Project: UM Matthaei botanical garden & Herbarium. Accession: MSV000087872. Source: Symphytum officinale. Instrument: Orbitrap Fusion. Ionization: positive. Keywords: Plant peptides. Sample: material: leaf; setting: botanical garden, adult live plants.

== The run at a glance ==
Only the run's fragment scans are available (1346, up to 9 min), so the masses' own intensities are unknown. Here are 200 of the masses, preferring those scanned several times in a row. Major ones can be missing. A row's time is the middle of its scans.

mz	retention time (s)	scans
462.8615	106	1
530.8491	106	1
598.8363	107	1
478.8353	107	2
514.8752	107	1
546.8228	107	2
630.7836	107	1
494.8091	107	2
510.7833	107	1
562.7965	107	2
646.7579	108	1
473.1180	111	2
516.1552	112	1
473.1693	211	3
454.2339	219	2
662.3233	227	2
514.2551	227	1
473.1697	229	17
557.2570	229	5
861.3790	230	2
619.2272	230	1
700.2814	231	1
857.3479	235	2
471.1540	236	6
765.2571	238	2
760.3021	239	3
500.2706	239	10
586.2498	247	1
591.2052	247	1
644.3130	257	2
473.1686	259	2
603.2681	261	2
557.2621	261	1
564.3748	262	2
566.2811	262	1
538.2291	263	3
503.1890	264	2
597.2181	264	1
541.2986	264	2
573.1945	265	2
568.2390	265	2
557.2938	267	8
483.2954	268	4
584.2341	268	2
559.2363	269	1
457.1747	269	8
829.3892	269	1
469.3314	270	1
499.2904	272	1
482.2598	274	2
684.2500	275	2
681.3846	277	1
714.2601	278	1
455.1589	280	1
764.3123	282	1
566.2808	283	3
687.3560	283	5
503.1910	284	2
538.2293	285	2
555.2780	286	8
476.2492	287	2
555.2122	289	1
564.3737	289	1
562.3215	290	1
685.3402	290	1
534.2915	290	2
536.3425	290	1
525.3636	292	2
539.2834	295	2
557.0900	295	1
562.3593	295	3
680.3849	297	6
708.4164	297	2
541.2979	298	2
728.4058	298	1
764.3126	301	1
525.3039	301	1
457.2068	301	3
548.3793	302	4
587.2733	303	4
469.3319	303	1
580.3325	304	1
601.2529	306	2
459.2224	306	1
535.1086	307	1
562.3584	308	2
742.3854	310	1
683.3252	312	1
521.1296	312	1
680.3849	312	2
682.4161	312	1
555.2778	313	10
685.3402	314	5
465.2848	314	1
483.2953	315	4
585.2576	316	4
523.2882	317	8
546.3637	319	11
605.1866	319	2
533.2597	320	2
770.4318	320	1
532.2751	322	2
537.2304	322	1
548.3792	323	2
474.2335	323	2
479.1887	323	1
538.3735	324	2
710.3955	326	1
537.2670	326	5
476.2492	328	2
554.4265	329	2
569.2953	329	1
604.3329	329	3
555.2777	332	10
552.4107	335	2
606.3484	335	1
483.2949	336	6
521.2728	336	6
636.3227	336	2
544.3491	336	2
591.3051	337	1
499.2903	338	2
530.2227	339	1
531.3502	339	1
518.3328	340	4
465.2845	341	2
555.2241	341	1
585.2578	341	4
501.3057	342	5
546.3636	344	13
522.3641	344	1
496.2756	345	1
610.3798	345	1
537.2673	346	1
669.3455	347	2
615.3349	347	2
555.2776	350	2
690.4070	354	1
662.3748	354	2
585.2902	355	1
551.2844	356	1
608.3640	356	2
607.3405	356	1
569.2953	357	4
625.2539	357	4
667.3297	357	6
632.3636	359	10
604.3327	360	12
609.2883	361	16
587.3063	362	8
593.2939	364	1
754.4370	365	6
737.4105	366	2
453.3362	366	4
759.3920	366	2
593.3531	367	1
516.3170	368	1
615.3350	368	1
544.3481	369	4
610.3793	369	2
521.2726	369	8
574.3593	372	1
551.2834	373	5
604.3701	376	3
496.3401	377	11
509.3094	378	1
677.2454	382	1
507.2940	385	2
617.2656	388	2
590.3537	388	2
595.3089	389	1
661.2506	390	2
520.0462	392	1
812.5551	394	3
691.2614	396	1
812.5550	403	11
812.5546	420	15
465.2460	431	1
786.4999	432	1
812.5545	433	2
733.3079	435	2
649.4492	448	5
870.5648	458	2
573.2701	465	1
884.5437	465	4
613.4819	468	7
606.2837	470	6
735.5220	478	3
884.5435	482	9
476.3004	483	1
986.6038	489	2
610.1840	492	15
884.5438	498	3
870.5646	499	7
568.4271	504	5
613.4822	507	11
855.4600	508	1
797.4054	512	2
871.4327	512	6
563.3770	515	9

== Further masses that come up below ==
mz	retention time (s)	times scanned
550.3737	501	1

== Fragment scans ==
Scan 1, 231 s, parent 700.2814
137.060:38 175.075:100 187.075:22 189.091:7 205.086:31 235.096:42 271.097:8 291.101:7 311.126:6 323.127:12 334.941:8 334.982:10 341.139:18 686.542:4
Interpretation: Neutral formula C32H42O16 ([M+NH4]+); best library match Pinoresinol diglucoside, SMILES COc1cc(C2OCC3C(c4ccc(OC5OC(CO)C(O)C(O)C5O)c(OC)c4)OCC23)ccc1OC1OC(CO)C(O)C(O)C1O. A positional isomer or stereoisomer could give the same spectrum. Belongs to Lignans, neolignans and related compounds > Lignan glycosides.
Peaks:
137.060 C8H9O2+
175.075 C11H11O2+
187.075 C12H11O2+
189.091 C12H13O2+
205.086 C12H13O3+
235.096 C13H15O4+
271.097 C16H15O4+
291.101 C19H15O3+
323.127 C20H19O4+
341.139 C20H21O5+

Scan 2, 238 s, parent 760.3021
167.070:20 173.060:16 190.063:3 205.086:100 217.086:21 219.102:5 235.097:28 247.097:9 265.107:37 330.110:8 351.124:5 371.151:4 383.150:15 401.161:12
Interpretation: [M+NH4]+ of Eleutheroside E (C34H46O18); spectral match. COc1cc(C2OCC3C(c4cc(OC)c(OC5OC(CO)C(O)C(O)C5O)c(OC)c4)OCC23)cc(OC)c1OC1OC(CO)C(O)C(O)C1O Regioisomers cannot be ruled out by MS2. Class: Lignan glycosides.
Peaks:
167.070 C9H11O3+
173.060 C11H9O2+
205.086 C12H13O3+
217.086 C13H13O3+
219.102 C13H15O3+
235.097 C13H15O4+
247.097 C14H15O4+
265.107 C14H17O5+
351.124 C21H19O5+
371.151 C21H23O6+
383.150 C22H23O6+
401.161 C22H25O7+

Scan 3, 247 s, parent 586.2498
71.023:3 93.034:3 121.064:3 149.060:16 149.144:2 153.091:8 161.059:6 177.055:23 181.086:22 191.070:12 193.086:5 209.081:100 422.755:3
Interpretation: Tentatively Citrusin B, COc1cc(C(O)C(CO)Oc2c(OC)cc(C=CCO)cc2OC)ccc1OC1OC(CO)C(O)C(O)C1O or a related isomer (C27H36O13, [M+NH4]+). Confidence 0.52.
Structure candidates for C27H36O13 [M+NH4]+, most likely first:
Citrusin B, COc1cc(C(O)C(CO)Oc2c(OC)cc(C=CCO)cc2OC)ccc1OC1OC(CO)C(O)C(O)C1O (30%)
Guaiacylglycerol beta-sinapyl ether 7-O-glucoside, COc1cc(C(OC2OC(CO)C(O)C(O)C2O)C(CO)Oc2c(OC)cc(C=CCO)cc2OC)ccc1O (11%)
COc1cc(C(O)C(CO)Oc2c(OC)cc(C=CCOC3OC(CO)C(O)C(O)C3O)cc2OC)ccc1O (3%)
not listed (56%)
Peaks:
149.060 C9H9O2+
153.091 C9H13O2+
161.059 C10H9O2+
177.055 C10H9O3+
181.086 C10H13O3+
191.070 C11H11O3+
193.086 C11H13O3+
209.081 C11H13O4+

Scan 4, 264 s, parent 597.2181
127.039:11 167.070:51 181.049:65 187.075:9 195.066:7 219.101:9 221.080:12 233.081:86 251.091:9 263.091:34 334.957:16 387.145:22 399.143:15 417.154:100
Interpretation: Tentatively COc1cc(C(=O)C2COC(c3cc(OC)c(OC4OC(CO)C(O)C(O)C4O)c(OC)c3)C2CO)cc(OC)c1O or a related isomer (C28H36O14, [M+H]+). Confidence 0.51. Class: Lignan glycosides.
Peaks:
127.039 C6H7O3+
167.070 C9H11O3+
181.049 C9H9O4+
187.075 C12H11O2+
195.066 C10H11O4+
219.101 C13H15O3+
221.080 C12H13O4+
233.081 C13H13O4+
251.091 C13H15O5+
263.091 C14H15O5+
387.145 C21H23O7+
399.143 C22H23O7+
417.154 C22H25O8+

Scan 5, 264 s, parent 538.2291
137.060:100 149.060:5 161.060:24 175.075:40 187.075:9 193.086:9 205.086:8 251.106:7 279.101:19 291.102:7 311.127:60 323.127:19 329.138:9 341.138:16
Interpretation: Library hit: Dehydrodiconiferyl alcohol 4-O-beta-D-glucopyranoside; C26H32O11; [M+NH4]+; C1(O)C(O)C(CO)OC(Oc2ccc(C3Oc4c(OC)cc(C=CCO)cc4C3CO)cc2OC)C1O. Isomers are not excluded. (2-arylbenzofuran flavonoids).
Peaks:
137.060 C8H9O2+
149.060 C9H9O2+
161.060 C10H9O2+
175.075 C11H11O2+
187.075 C12H11O2+
193.086 C11H13O3+
205.086 C12H13O3+
251.106 C17H15O2+
279.101 C18H15O3+
291.102 C19H15O3+
311.127 C19H19O4+
329.138 C19H21O5+
341.138 C20H21O5+

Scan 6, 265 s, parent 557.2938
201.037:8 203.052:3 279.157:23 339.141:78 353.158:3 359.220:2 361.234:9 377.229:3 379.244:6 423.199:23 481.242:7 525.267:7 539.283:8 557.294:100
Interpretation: Likely formula C26H46O11 ([M+Na]+, ion C26H46NaO11+). Confidence 0.98.
Peaks:
201.037 C6H10NaO6+
203.052 C6H12NaO6+
279.157 C14H24NaO4+
339.141 C15H24NaO7+
361.234 C20H34NaO4+
377.229 C20H34NaO5+
379.244 C20H36NaO5+
423.199 C20H32NaO8+
525.267 C25H42NaO10+
539.283 C26H44NaO10+
557.294 precursor

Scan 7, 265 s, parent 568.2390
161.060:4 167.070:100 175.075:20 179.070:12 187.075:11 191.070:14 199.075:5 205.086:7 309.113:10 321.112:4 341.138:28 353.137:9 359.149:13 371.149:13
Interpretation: Tentatively Scorzonoside, COc1cc(C2Oc3c(OC)cc(C=CCO)cc3C2CO)cc(OC)c1OC1OC(CO)C(O)C(O)C1O or a related isomer (C27H34O12, [M+NH4]+). Confidence 0.52. Class: 2-arylbenzofuran flavonoids.
Structure candidates for C27H34O12 [M+NH4]+, most likely first:
Scorzonoside, COc1cc(C2Oc3c(OC)cc(C=CCO)cc3C2CO)cc(OC)c1OC1OC(CO)C(O)C(O)C1O (13%)
COc1cc(C2Oc3c(OC)cc(C=CCO)cc3C2COC2OC(CO)C(O)C(O)C2O)cc(OC)c1O (4%)
not listed (83%)
Peaks:
167.070 C9H11O3+
175.075 C11H11O2+
179.070 C10H11O3+
187.075 C12H11O2+
191.070 C11H11O3+
199.075 C13H11O2+
205.086 C12H13O3+
309.113 C19H17O4+
341.138 C20H21O5+
359.149 C20H23O6+
371.149 C21H23O6+

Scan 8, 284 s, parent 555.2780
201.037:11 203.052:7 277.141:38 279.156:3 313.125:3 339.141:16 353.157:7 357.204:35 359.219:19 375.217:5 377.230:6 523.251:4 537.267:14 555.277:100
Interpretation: Likely formula C26H44O11 ([M+Na]+, ion C26H44NaO11+). Confidence 0.99.
Peaks:
201.037 C6H10NaO6+
203.052 C6H12NaO6+
277.141 C14H22NaO4+
279.156 C14H24NaO4+
313.125 C13H22NaO7+
339.141 C15H24NaO7+
353.157 C16H26NaO7+
357.204 C20H30NaO4+
359.219 C20H32NaO4+
377.230 C20H34NaO5+
523.251 C25H40NaO10+
537.267 C26H42NaO10+
555.277 precursor

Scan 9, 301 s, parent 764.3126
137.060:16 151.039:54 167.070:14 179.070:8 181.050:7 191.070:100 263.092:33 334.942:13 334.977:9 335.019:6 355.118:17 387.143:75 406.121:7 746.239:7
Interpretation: Tentatively COc1cc(C2OC(c3cc(OC)c(OC(CO)C(O)c4ccc(OC5OC(CO)C(O)C(O)C5O)c(OC)c4)c(OC)c3)C3COCC23)ccc1O or a related isomer (C37H46O16, [M+NH4]+). Confidence 0.52. Class: Lignan glycosides.
Peaks:
137.060 C8H9O2+
151.039 C8H7O3+
167.070 C9H11O3+
179.070 C10H11O3+
181.050 C9H9O4+
191.070 C11H11O3+
263.092 C14H15O5+
355.118 C20H19O6+
387.143 C21H23O7+

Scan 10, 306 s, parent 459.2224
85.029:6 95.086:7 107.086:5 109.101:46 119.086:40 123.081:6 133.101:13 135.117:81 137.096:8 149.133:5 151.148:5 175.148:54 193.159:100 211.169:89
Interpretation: Tentatively CC1=CC(=O)CC(C)(C)C1CCC(C)OC1OC(COC(=O)CC(=O)O)C(O)C(O)C1O or a related isomer (C22H34O10, [M+H]+). Confidence 0.70. Class: Fatty Acyls.
Peaks:
85.029 C4H5O2+
95.086 C7H11+
107.086 C8H11+
109.101 C8H13+
119.086 C9H11+
123.081 C8H11O+
133.101 C10H13+
135.117 C10H15+
137.096 C9H13O+
149.133 C11H17+
151.148 C11H19+
175.148 C13H19+
193.159 C13H21O+
211.169 C13H23O2+

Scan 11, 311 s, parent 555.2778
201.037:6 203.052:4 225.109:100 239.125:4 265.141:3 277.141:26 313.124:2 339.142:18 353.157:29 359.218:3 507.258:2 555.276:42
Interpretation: Likely formula C26H44O11 ([M+Na]+, ion C26H44NaO11+). Confidence 0.97.
Peaks:
201.037 C6H10NaO6+
225.109 C10H18NaO4+
277.141 C14H22NaO4+
339.142 C15H24NaO7+
353.157 C16H26NaO7+
555.276 precursor

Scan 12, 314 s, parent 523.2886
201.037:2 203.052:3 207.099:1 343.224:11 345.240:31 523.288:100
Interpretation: Likely formula C26H44O9 ([M+Na]+, ion C26H44NaO9+). Confidence 0.99.
Peaks:
201.037 C6H10NaO6+
203.052 C6H12NaO6+
343.224 C20H32NaO3+
345.240 C20H34NaO3+
523.288 precursor

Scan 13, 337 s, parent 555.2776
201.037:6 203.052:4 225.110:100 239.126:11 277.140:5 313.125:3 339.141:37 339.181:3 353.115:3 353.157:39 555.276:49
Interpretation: Likely formula C26H44O11 ([M+Na]+, ion C26H44NaO11+). Confidence 0.96.
Peaks:
201.037 C6H10NaO6+
225.110 C10H18NaO4+
239.126 C11H20NaO4+
277.140 C14H22NaO4+
339.141 C15H24NaO7+
353.157 C16H26NaO7+
555.276 precursor

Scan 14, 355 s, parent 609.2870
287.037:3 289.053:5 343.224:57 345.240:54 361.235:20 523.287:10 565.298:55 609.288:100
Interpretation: Likely formula C29H46O12 ([M+Na]+, ion C29H46NaO12+). Confidence 0.88.
Peaks:
287.037 C9H12NaO9+
289.053 C9H14NaO9+
343.224 C20H32NaO3+
345.240 C20H34NaO3+
361.235 C20H34NaO4+
523.287 C26H44NaO9+
565.298 C28H46NaO10+
609.288 precursor

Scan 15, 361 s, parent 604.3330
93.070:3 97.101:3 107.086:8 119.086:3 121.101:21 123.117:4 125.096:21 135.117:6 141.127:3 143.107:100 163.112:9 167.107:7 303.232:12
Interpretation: Comes out with scan 14, and the two masses fit one molecule, C29H46O12, as [M+Na]+ there and [M+NH4]+ here. So this ion is probably C29H50NO12+.
Peaks:
107.086 C8H11+
121.101 C9H13+
125.096 C8H13O+
135.117 C10H15+
143.107 C8H15O2+
163.112 C11H15O+
167.107 C10H15O2+
303.232 C20H31O2+

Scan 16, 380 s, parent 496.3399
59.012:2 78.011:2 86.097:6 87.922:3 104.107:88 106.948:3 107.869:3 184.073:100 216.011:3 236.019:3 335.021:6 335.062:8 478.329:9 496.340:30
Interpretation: [M+H]+ of LPC 16:0, C24H50NO7P (rule-based lipid annotation). Branching and the place of the chain on the backbone are not determined.
Peaks:
86.097 C5H12N+
104.107 C5H14NO+
184.073 C5H15NO4P+
478.329 C24H49NO6P+
496.340 precursor

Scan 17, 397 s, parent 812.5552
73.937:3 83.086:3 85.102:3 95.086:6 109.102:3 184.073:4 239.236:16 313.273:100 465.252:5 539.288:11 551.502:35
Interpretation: SQDG 16:0_16:0, C41H78O12S, [M+NH4]+; sulfoquinovosyldiacylglycerol by its class-specific fragments. The spectrum gives chain length, not branching or attachment site.
Peaks:
95.086 C7H11+
239.236 C16H31O+
313.273 C19H37O3+
465.252 C22H41O8S+
539.288 C25H47O10S+
551.502 C35H67O4+

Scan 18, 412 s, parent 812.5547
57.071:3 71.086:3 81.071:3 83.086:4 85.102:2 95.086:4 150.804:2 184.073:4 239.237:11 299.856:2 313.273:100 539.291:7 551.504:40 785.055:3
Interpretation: SQDG 16:0_16:0, C41H78O12S, [M+NH4]+; sulfoquinovosyldiacylglycerol by its class-specific fragments. The spectrum gives chain length, not branching or attachment site.
Peaks:
95.086 C7H11+
239.237 C16H31O+
313.273 C19H37O3+
539.291 C25H47O10S+
551.504 C35H67O4+

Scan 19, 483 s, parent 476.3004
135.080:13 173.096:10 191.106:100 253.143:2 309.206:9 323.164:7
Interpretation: [M+NH4]+ of C27H38O6, probably CCCCOCCOCC(O)COc1ccc(C(C)(C)c2ccc(OCC3CO3)cc2)cc1. Confidence 0.78. Class: Benzene and substituted derivatives.
Structure candidates for C27H38O6 [M+NH4]+, most likely first:
CCCCOCCOCC(O)COc1ccc(C(C)(C)c2ccc(OCC3CO3)cc2)cc1 (78%)
not listed (22%)
Peaks:
135.080 C9H11O+
173.096 C12H13O+
191.106 C12H15O2+
309.206 C18H29O4+

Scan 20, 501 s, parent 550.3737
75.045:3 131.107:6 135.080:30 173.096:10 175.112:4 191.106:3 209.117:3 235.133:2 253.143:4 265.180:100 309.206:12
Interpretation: [M+NH4]+ of C31H48O7; best candidate, uncertain: CCCCOCCOCC(O)COc1ccc(C(C)(C)c2ccc(OCC(O)COCCCC)cc2)cc1. Confidence 0.65. Class: Benzene and substituted derivatives.
Structure candidates for C31H48O7 [M+NH4]+, most likely first:
CCCCOCCOCC(O)COc1ccc(C(C)(C)c2ccc(OCC(O)COCCCC)cc2)cc1 (65%)
CC(C)COCCOCC(O)COc1ccc(C(C)(C)c2ccc(OCC(O)COCC(C)C)cc2)cc1 (in silico) (3%)
not listed (32%)
Peaks:
131.107 C7H15O2+
135.080 C9H11O+
173.096 C12H13O+
253.143 C14H21O4+
265.180 C16H25O3+
309.206 C18H29O4+

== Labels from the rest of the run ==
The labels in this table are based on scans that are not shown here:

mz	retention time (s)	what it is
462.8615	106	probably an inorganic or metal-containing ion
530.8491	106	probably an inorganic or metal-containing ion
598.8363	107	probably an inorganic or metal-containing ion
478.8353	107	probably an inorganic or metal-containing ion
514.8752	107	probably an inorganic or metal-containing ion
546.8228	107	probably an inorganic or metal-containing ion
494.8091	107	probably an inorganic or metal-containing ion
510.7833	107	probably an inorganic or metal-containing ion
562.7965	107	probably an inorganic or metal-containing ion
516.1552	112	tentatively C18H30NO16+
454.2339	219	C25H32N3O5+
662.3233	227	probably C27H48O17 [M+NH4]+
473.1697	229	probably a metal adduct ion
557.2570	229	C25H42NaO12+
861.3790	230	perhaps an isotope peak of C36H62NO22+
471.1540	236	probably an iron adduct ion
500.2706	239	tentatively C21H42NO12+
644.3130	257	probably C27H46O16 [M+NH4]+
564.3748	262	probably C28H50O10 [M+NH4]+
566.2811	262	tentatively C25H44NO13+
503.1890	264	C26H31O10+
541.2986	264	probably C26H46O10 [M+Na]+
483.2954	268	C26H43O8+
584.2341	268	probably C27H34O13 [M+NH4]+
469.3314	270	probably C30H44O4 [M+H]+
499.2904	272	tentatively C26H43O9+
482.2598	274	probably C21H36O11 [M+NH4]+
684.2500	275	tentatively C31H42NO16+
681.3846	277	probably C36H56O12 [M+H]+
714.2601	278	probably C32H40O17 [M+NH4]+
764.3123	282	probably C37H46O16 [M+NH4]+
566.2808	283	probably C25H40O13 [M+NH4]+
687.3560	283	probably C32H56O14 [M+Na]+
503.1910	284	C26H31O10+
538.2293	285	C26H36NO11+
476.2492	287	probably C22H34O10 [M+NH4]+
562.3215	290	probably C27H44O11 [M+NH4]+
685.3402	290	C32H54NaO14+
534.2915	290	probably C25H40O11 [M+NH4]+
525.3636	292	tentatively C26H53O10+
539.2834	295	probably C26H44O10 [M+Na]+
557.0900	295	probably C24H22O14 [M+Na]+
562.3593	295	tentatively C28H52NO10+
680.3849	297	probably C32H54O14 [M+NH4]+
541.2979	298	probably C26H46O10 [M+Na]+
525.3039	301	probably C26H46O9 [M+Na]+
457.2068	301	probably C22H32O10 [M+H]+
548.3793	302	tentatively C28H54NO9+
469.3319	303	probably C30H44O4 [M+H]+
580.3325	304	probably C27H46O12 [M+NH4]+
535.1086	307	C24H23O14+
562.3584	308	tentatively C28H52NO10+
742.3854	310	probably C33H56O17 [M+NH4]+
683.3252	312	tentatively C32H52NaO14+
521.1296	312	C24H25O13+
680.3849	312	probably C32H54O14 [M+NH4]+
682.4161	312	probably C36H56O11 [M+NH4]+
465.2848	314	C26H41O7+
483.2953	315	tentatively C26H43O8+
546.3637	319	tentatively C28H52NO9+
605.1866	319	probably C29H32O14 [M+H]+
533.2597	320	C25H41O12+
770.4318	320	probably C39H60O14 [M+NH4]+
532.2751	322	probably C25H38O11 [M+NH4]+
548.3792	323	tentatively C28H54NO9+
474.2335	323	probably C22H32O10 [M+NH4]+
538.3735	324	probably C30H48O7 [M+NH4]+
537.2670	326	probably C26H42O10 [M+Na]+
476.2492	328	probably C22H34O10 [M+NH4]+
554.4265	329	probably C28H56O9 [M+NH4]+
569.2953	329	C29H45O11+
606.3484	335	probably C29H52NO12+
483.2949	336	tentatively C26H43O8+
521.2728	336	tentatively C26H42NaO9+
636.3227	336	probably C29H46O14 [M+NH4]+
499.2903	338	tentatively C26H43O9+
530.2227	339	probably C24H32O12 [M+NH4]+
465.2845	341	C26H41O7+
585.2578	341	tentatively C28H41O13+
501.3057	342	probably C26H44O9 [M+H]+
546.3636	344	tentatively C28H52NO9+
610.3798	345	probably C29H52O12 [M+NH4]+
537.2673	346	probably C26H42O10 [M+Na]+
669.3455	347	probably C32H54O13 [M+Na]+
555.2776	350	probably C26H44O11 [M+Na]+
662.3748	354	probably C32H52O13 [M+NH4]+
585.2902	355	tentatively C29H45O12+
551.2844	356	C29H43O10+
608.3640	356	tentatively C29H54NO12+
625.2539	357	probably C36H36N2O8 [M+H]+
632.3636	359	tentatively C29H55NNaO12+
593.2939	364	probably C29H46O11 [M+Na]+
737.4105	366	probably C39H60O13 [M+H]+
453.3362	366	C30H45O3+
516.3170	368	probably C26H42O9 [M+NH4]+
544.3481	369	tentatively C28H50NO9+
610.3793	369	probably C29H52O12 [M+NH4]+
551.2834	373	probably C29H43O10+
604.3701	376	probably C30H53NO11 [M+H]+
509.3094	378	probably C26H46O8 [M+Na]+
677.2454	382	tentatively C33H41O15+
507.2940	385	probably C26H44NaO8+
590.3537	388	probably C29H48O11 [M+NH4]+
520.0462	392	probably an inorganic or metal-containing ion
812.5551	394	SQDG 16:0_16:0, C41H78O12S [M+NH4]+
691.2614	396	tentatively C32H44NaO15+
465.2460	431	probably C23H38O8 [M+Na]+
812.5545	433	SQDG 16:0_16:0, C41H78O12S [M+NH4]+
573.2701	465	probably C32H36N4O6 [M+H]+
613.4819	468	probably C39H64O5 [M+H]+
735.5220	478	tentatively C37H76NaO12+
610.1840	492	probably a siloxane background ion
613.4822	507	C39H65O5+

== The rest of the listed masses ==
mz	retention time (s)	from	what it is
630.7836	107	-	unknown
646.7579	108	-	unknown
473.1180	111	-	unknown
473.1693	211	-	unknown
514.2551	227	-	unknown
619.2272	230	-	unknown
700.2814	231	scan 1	putatively Pinoresinol diglucoside or an isomer, C32H42O16 [M+NH4]+
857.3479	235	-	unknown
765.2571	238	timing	probably [M+Na]+ of the molecule that gives 760.3021 (putatively Eleutheroside E or an isomer)
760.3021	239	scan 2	putatively Eleutheroside E or an isomer, C34H46O18 [M+NH4]+
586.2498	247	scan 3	tentatively Citrusin B or an isomer, C27H36O13 [M+NH4]+
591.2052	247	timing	probably [M+Na]+ of the molecule that gives 586.2498 (tentatively Citrusin B or an isomer)
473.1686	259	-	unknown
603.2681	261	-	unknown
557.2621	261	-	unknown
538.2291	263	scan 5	putatively Dehydrodiconiferyl alcohol 4-O-beta-D-glucopyranoside or an isomer, C26H32O11 [M+NH4]+
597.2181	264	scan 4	tentatively COc1cc(C(=O)C2COC(c3cc(OC)c(OC4OC(CO)C(O)C(O)C4O)c(OC)c3)C2CO)cc(OC)c1O or an isomer, C28H36O14 [M+H]+
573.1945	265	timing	probably [M+Na]+ of the molecule that gives 568.2390 (tentatively Scorzonoside or an isomer)
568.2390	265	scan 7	tentatively Scorzonoside or an isomer, C27H34O12 [M+NH4]+
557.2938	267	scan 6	probably C26H46O11 [M+Na]+
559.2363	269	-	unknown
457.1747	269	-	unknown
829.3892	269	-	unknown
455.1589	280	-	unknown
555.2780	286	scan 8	probably C26H44O11 [M+Na]+
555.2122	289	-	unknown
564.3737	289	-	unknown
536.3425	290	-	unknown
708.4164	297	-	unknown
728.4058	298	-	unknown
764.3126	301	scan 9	tentatively COc1cc(C2OC(c3cc(OC)c(OC(CO)C(O)c4ccc(OC5OC(CO)C(O)C(O)C5O)c(OC)c4)c(OC)c3)C3COCC23)ccc1O or an isomer, C37H46O16 [M+NH4]+
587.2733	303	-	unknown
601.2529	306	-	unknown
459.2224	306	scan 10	tentatively CC1=CC(=O)CC(C)(C)C1CCC(C)OC1OC(COC(=O)CC(=O)O)C(O)C(O)C1O or an isomer, C22H34O10 [M+H]+
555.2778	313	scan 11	probably C26H44O11 [M+Na]+
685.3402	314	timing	probably [M+Na]+ of the molecule that gives 680.3849 (C32H54O14)
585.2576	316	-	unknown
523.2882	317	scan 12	probably C26H44O9 [M+Na]+
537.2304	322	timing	probably [M+Na]+ of the molecule that gives 532.2751 (C25H38O11)
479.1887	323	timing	probably [M+Na]+ of the molecule that gives 474.2335 (C22H32O10)
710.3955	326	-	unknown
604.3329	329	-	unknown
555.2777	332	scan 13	probably C26H44O11 [M+Na]+
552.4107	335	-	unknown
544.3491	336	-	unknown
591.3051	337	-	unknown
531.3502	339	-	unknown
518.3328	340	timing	probably [M+NH4]+ of the molecule that gives 501.3057 (C26H44O9)
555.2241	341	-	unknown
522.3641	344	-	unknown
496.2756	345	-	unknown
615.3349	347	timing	probably [M+Na]+ of the molecule that gives 610.3798 (C29H52O12)
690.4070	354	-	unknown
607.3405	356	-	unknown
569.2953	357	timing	probably [M+H-H2O]+ of the molecule that gives 604.3327 (C29H46O12)
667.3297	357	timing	probably [M+Na]+ of the molecule that gives 662.3748 (C32H52O13)
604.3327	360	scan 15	probably C29H46O12 [M+NH4]+
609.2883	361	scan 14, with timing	probably [M+Na]+ of the molecule that gives 604.3327 (C29H46O12)
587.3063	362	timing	probably [M+H]+ of the molecule that gives 604.3327 (C29H46O12)
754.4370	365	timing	probably [M+NH4]+ of the molecule that gives 737.4105 (C39H60O13)
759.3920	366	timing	probably [M+Na]+ of the molecule that gives 737.4105 (C39H60O13)
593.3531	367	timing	probably [M+H]+ of the molecule that gives 610.3793 (C29H52O12)
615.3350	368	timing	probably [M+Na]+ of the molecule that gives 610.3793 (C29H52O12)
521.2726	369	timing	probably [M+Na]+ of the molecule that gives 516.3170 (C26H42O9)
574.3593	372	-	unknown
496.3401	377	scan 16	LPC 16:0, C24H50NO7P [M+H]+
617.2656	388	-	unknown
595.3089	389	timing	probably [M+Na]+ of the molecule that gives 590.3537 (C29H48O11)
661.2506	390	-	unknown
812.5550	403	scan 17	SQDG 16:0_16:0, C41H78O12S [M+NH4]+
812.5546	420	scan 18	SQDG 16:0_16:0, C41H78O12S [M+NH4]+
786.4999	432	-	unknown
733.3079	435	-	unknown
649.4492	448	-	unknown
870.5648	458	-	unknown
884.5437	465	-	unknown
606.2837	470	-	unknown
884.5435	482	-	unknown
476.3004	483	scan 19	likely CCCCOCCOCC(O)COc1ccc(C(C)(C)c2ccc(OCC3CO3)cc2)cc1, C27H38O6 [M+NH4]+, usually a lab contaminant
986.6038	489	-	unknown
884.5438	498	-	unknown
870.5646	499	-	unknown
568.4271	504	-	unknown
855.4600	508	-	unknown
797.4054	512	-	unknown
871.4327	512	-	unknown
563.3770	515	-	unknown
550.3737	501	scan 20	tentatively CCCCOCCOCC(O)COc1ccc(C(C)(C)c2ccc(OCC(O)COCCCC)cc2)cc1, C31H48O7 [M+NH4]+, usually a lab contaminant

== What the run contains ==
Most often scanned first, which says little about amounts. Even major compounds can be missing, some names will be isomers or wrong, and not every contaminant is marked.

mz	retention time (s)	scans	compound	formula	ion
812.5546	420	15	SQDG 16:0_16:0	C41H78O12S	[M+NH4]+
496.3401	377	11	LPC 16:0	C24H50NO7P	[M+H]+
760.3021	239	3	putatively Eleutheroside E or an isomer	C34H46O18	[M+NH4]+
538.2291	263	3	putatively Dehydrodiconiferyl alcohol 4-O-beta-D-glucopyranoside or an isomer	C26H32O11	[M+NH4]+
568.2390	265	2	tentatively Scorzonoside or an isomer	C27H34O12	[M+NH4]+
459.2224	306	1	tentatively CC1=CC(=O)CC(C)(C)C1CCC(C)OC1OC(COC(=O)CC(=O)O)C(O)C(O)C1O or an isomer	C22H34O10	[M+H]+
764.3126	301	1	tentatively COc1cc(C2OC(c3cc(OC)c(OC(CO)C(O)c4ccc(OC5OC(CO)C(O)C(O)C5O)c(OC)c4)c(OC)c3)C3COCC23)ccc1O or an isomer	C37H46O16	[M+NH4]+
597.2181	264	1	tentatively COc1cc(C(=O)C2COC(c3cc(OC)c(OC4OC(CO)C(O)C(O)C4O)c(OC)c3)C2CO)cc(OC)c1O or an isomer	C28H36O14	[M+H]+
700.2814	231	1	putatively Pinoresinol diglucoside or an isomer	C32H42O16	[M+NH4]+
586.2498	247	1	tentatively Citrusin B or an isomer	C27H36O13	[M+NH4]+
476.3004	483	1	likely CCCCOCCOCC(O)COc1ccc(C(C)(C)c2ccc(OCC3CO3)cc2)cc1, usually a lab contaminant	C27H38O6	[M+NH4]+
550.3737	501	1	tentatively CCCCOCCOCC(O)COc1ccc(C(C)(C)c2ccc(OCC(O)COCCCC)cc2)cc1, usually a lab contaminant	C31H48O7	[M+NH4]+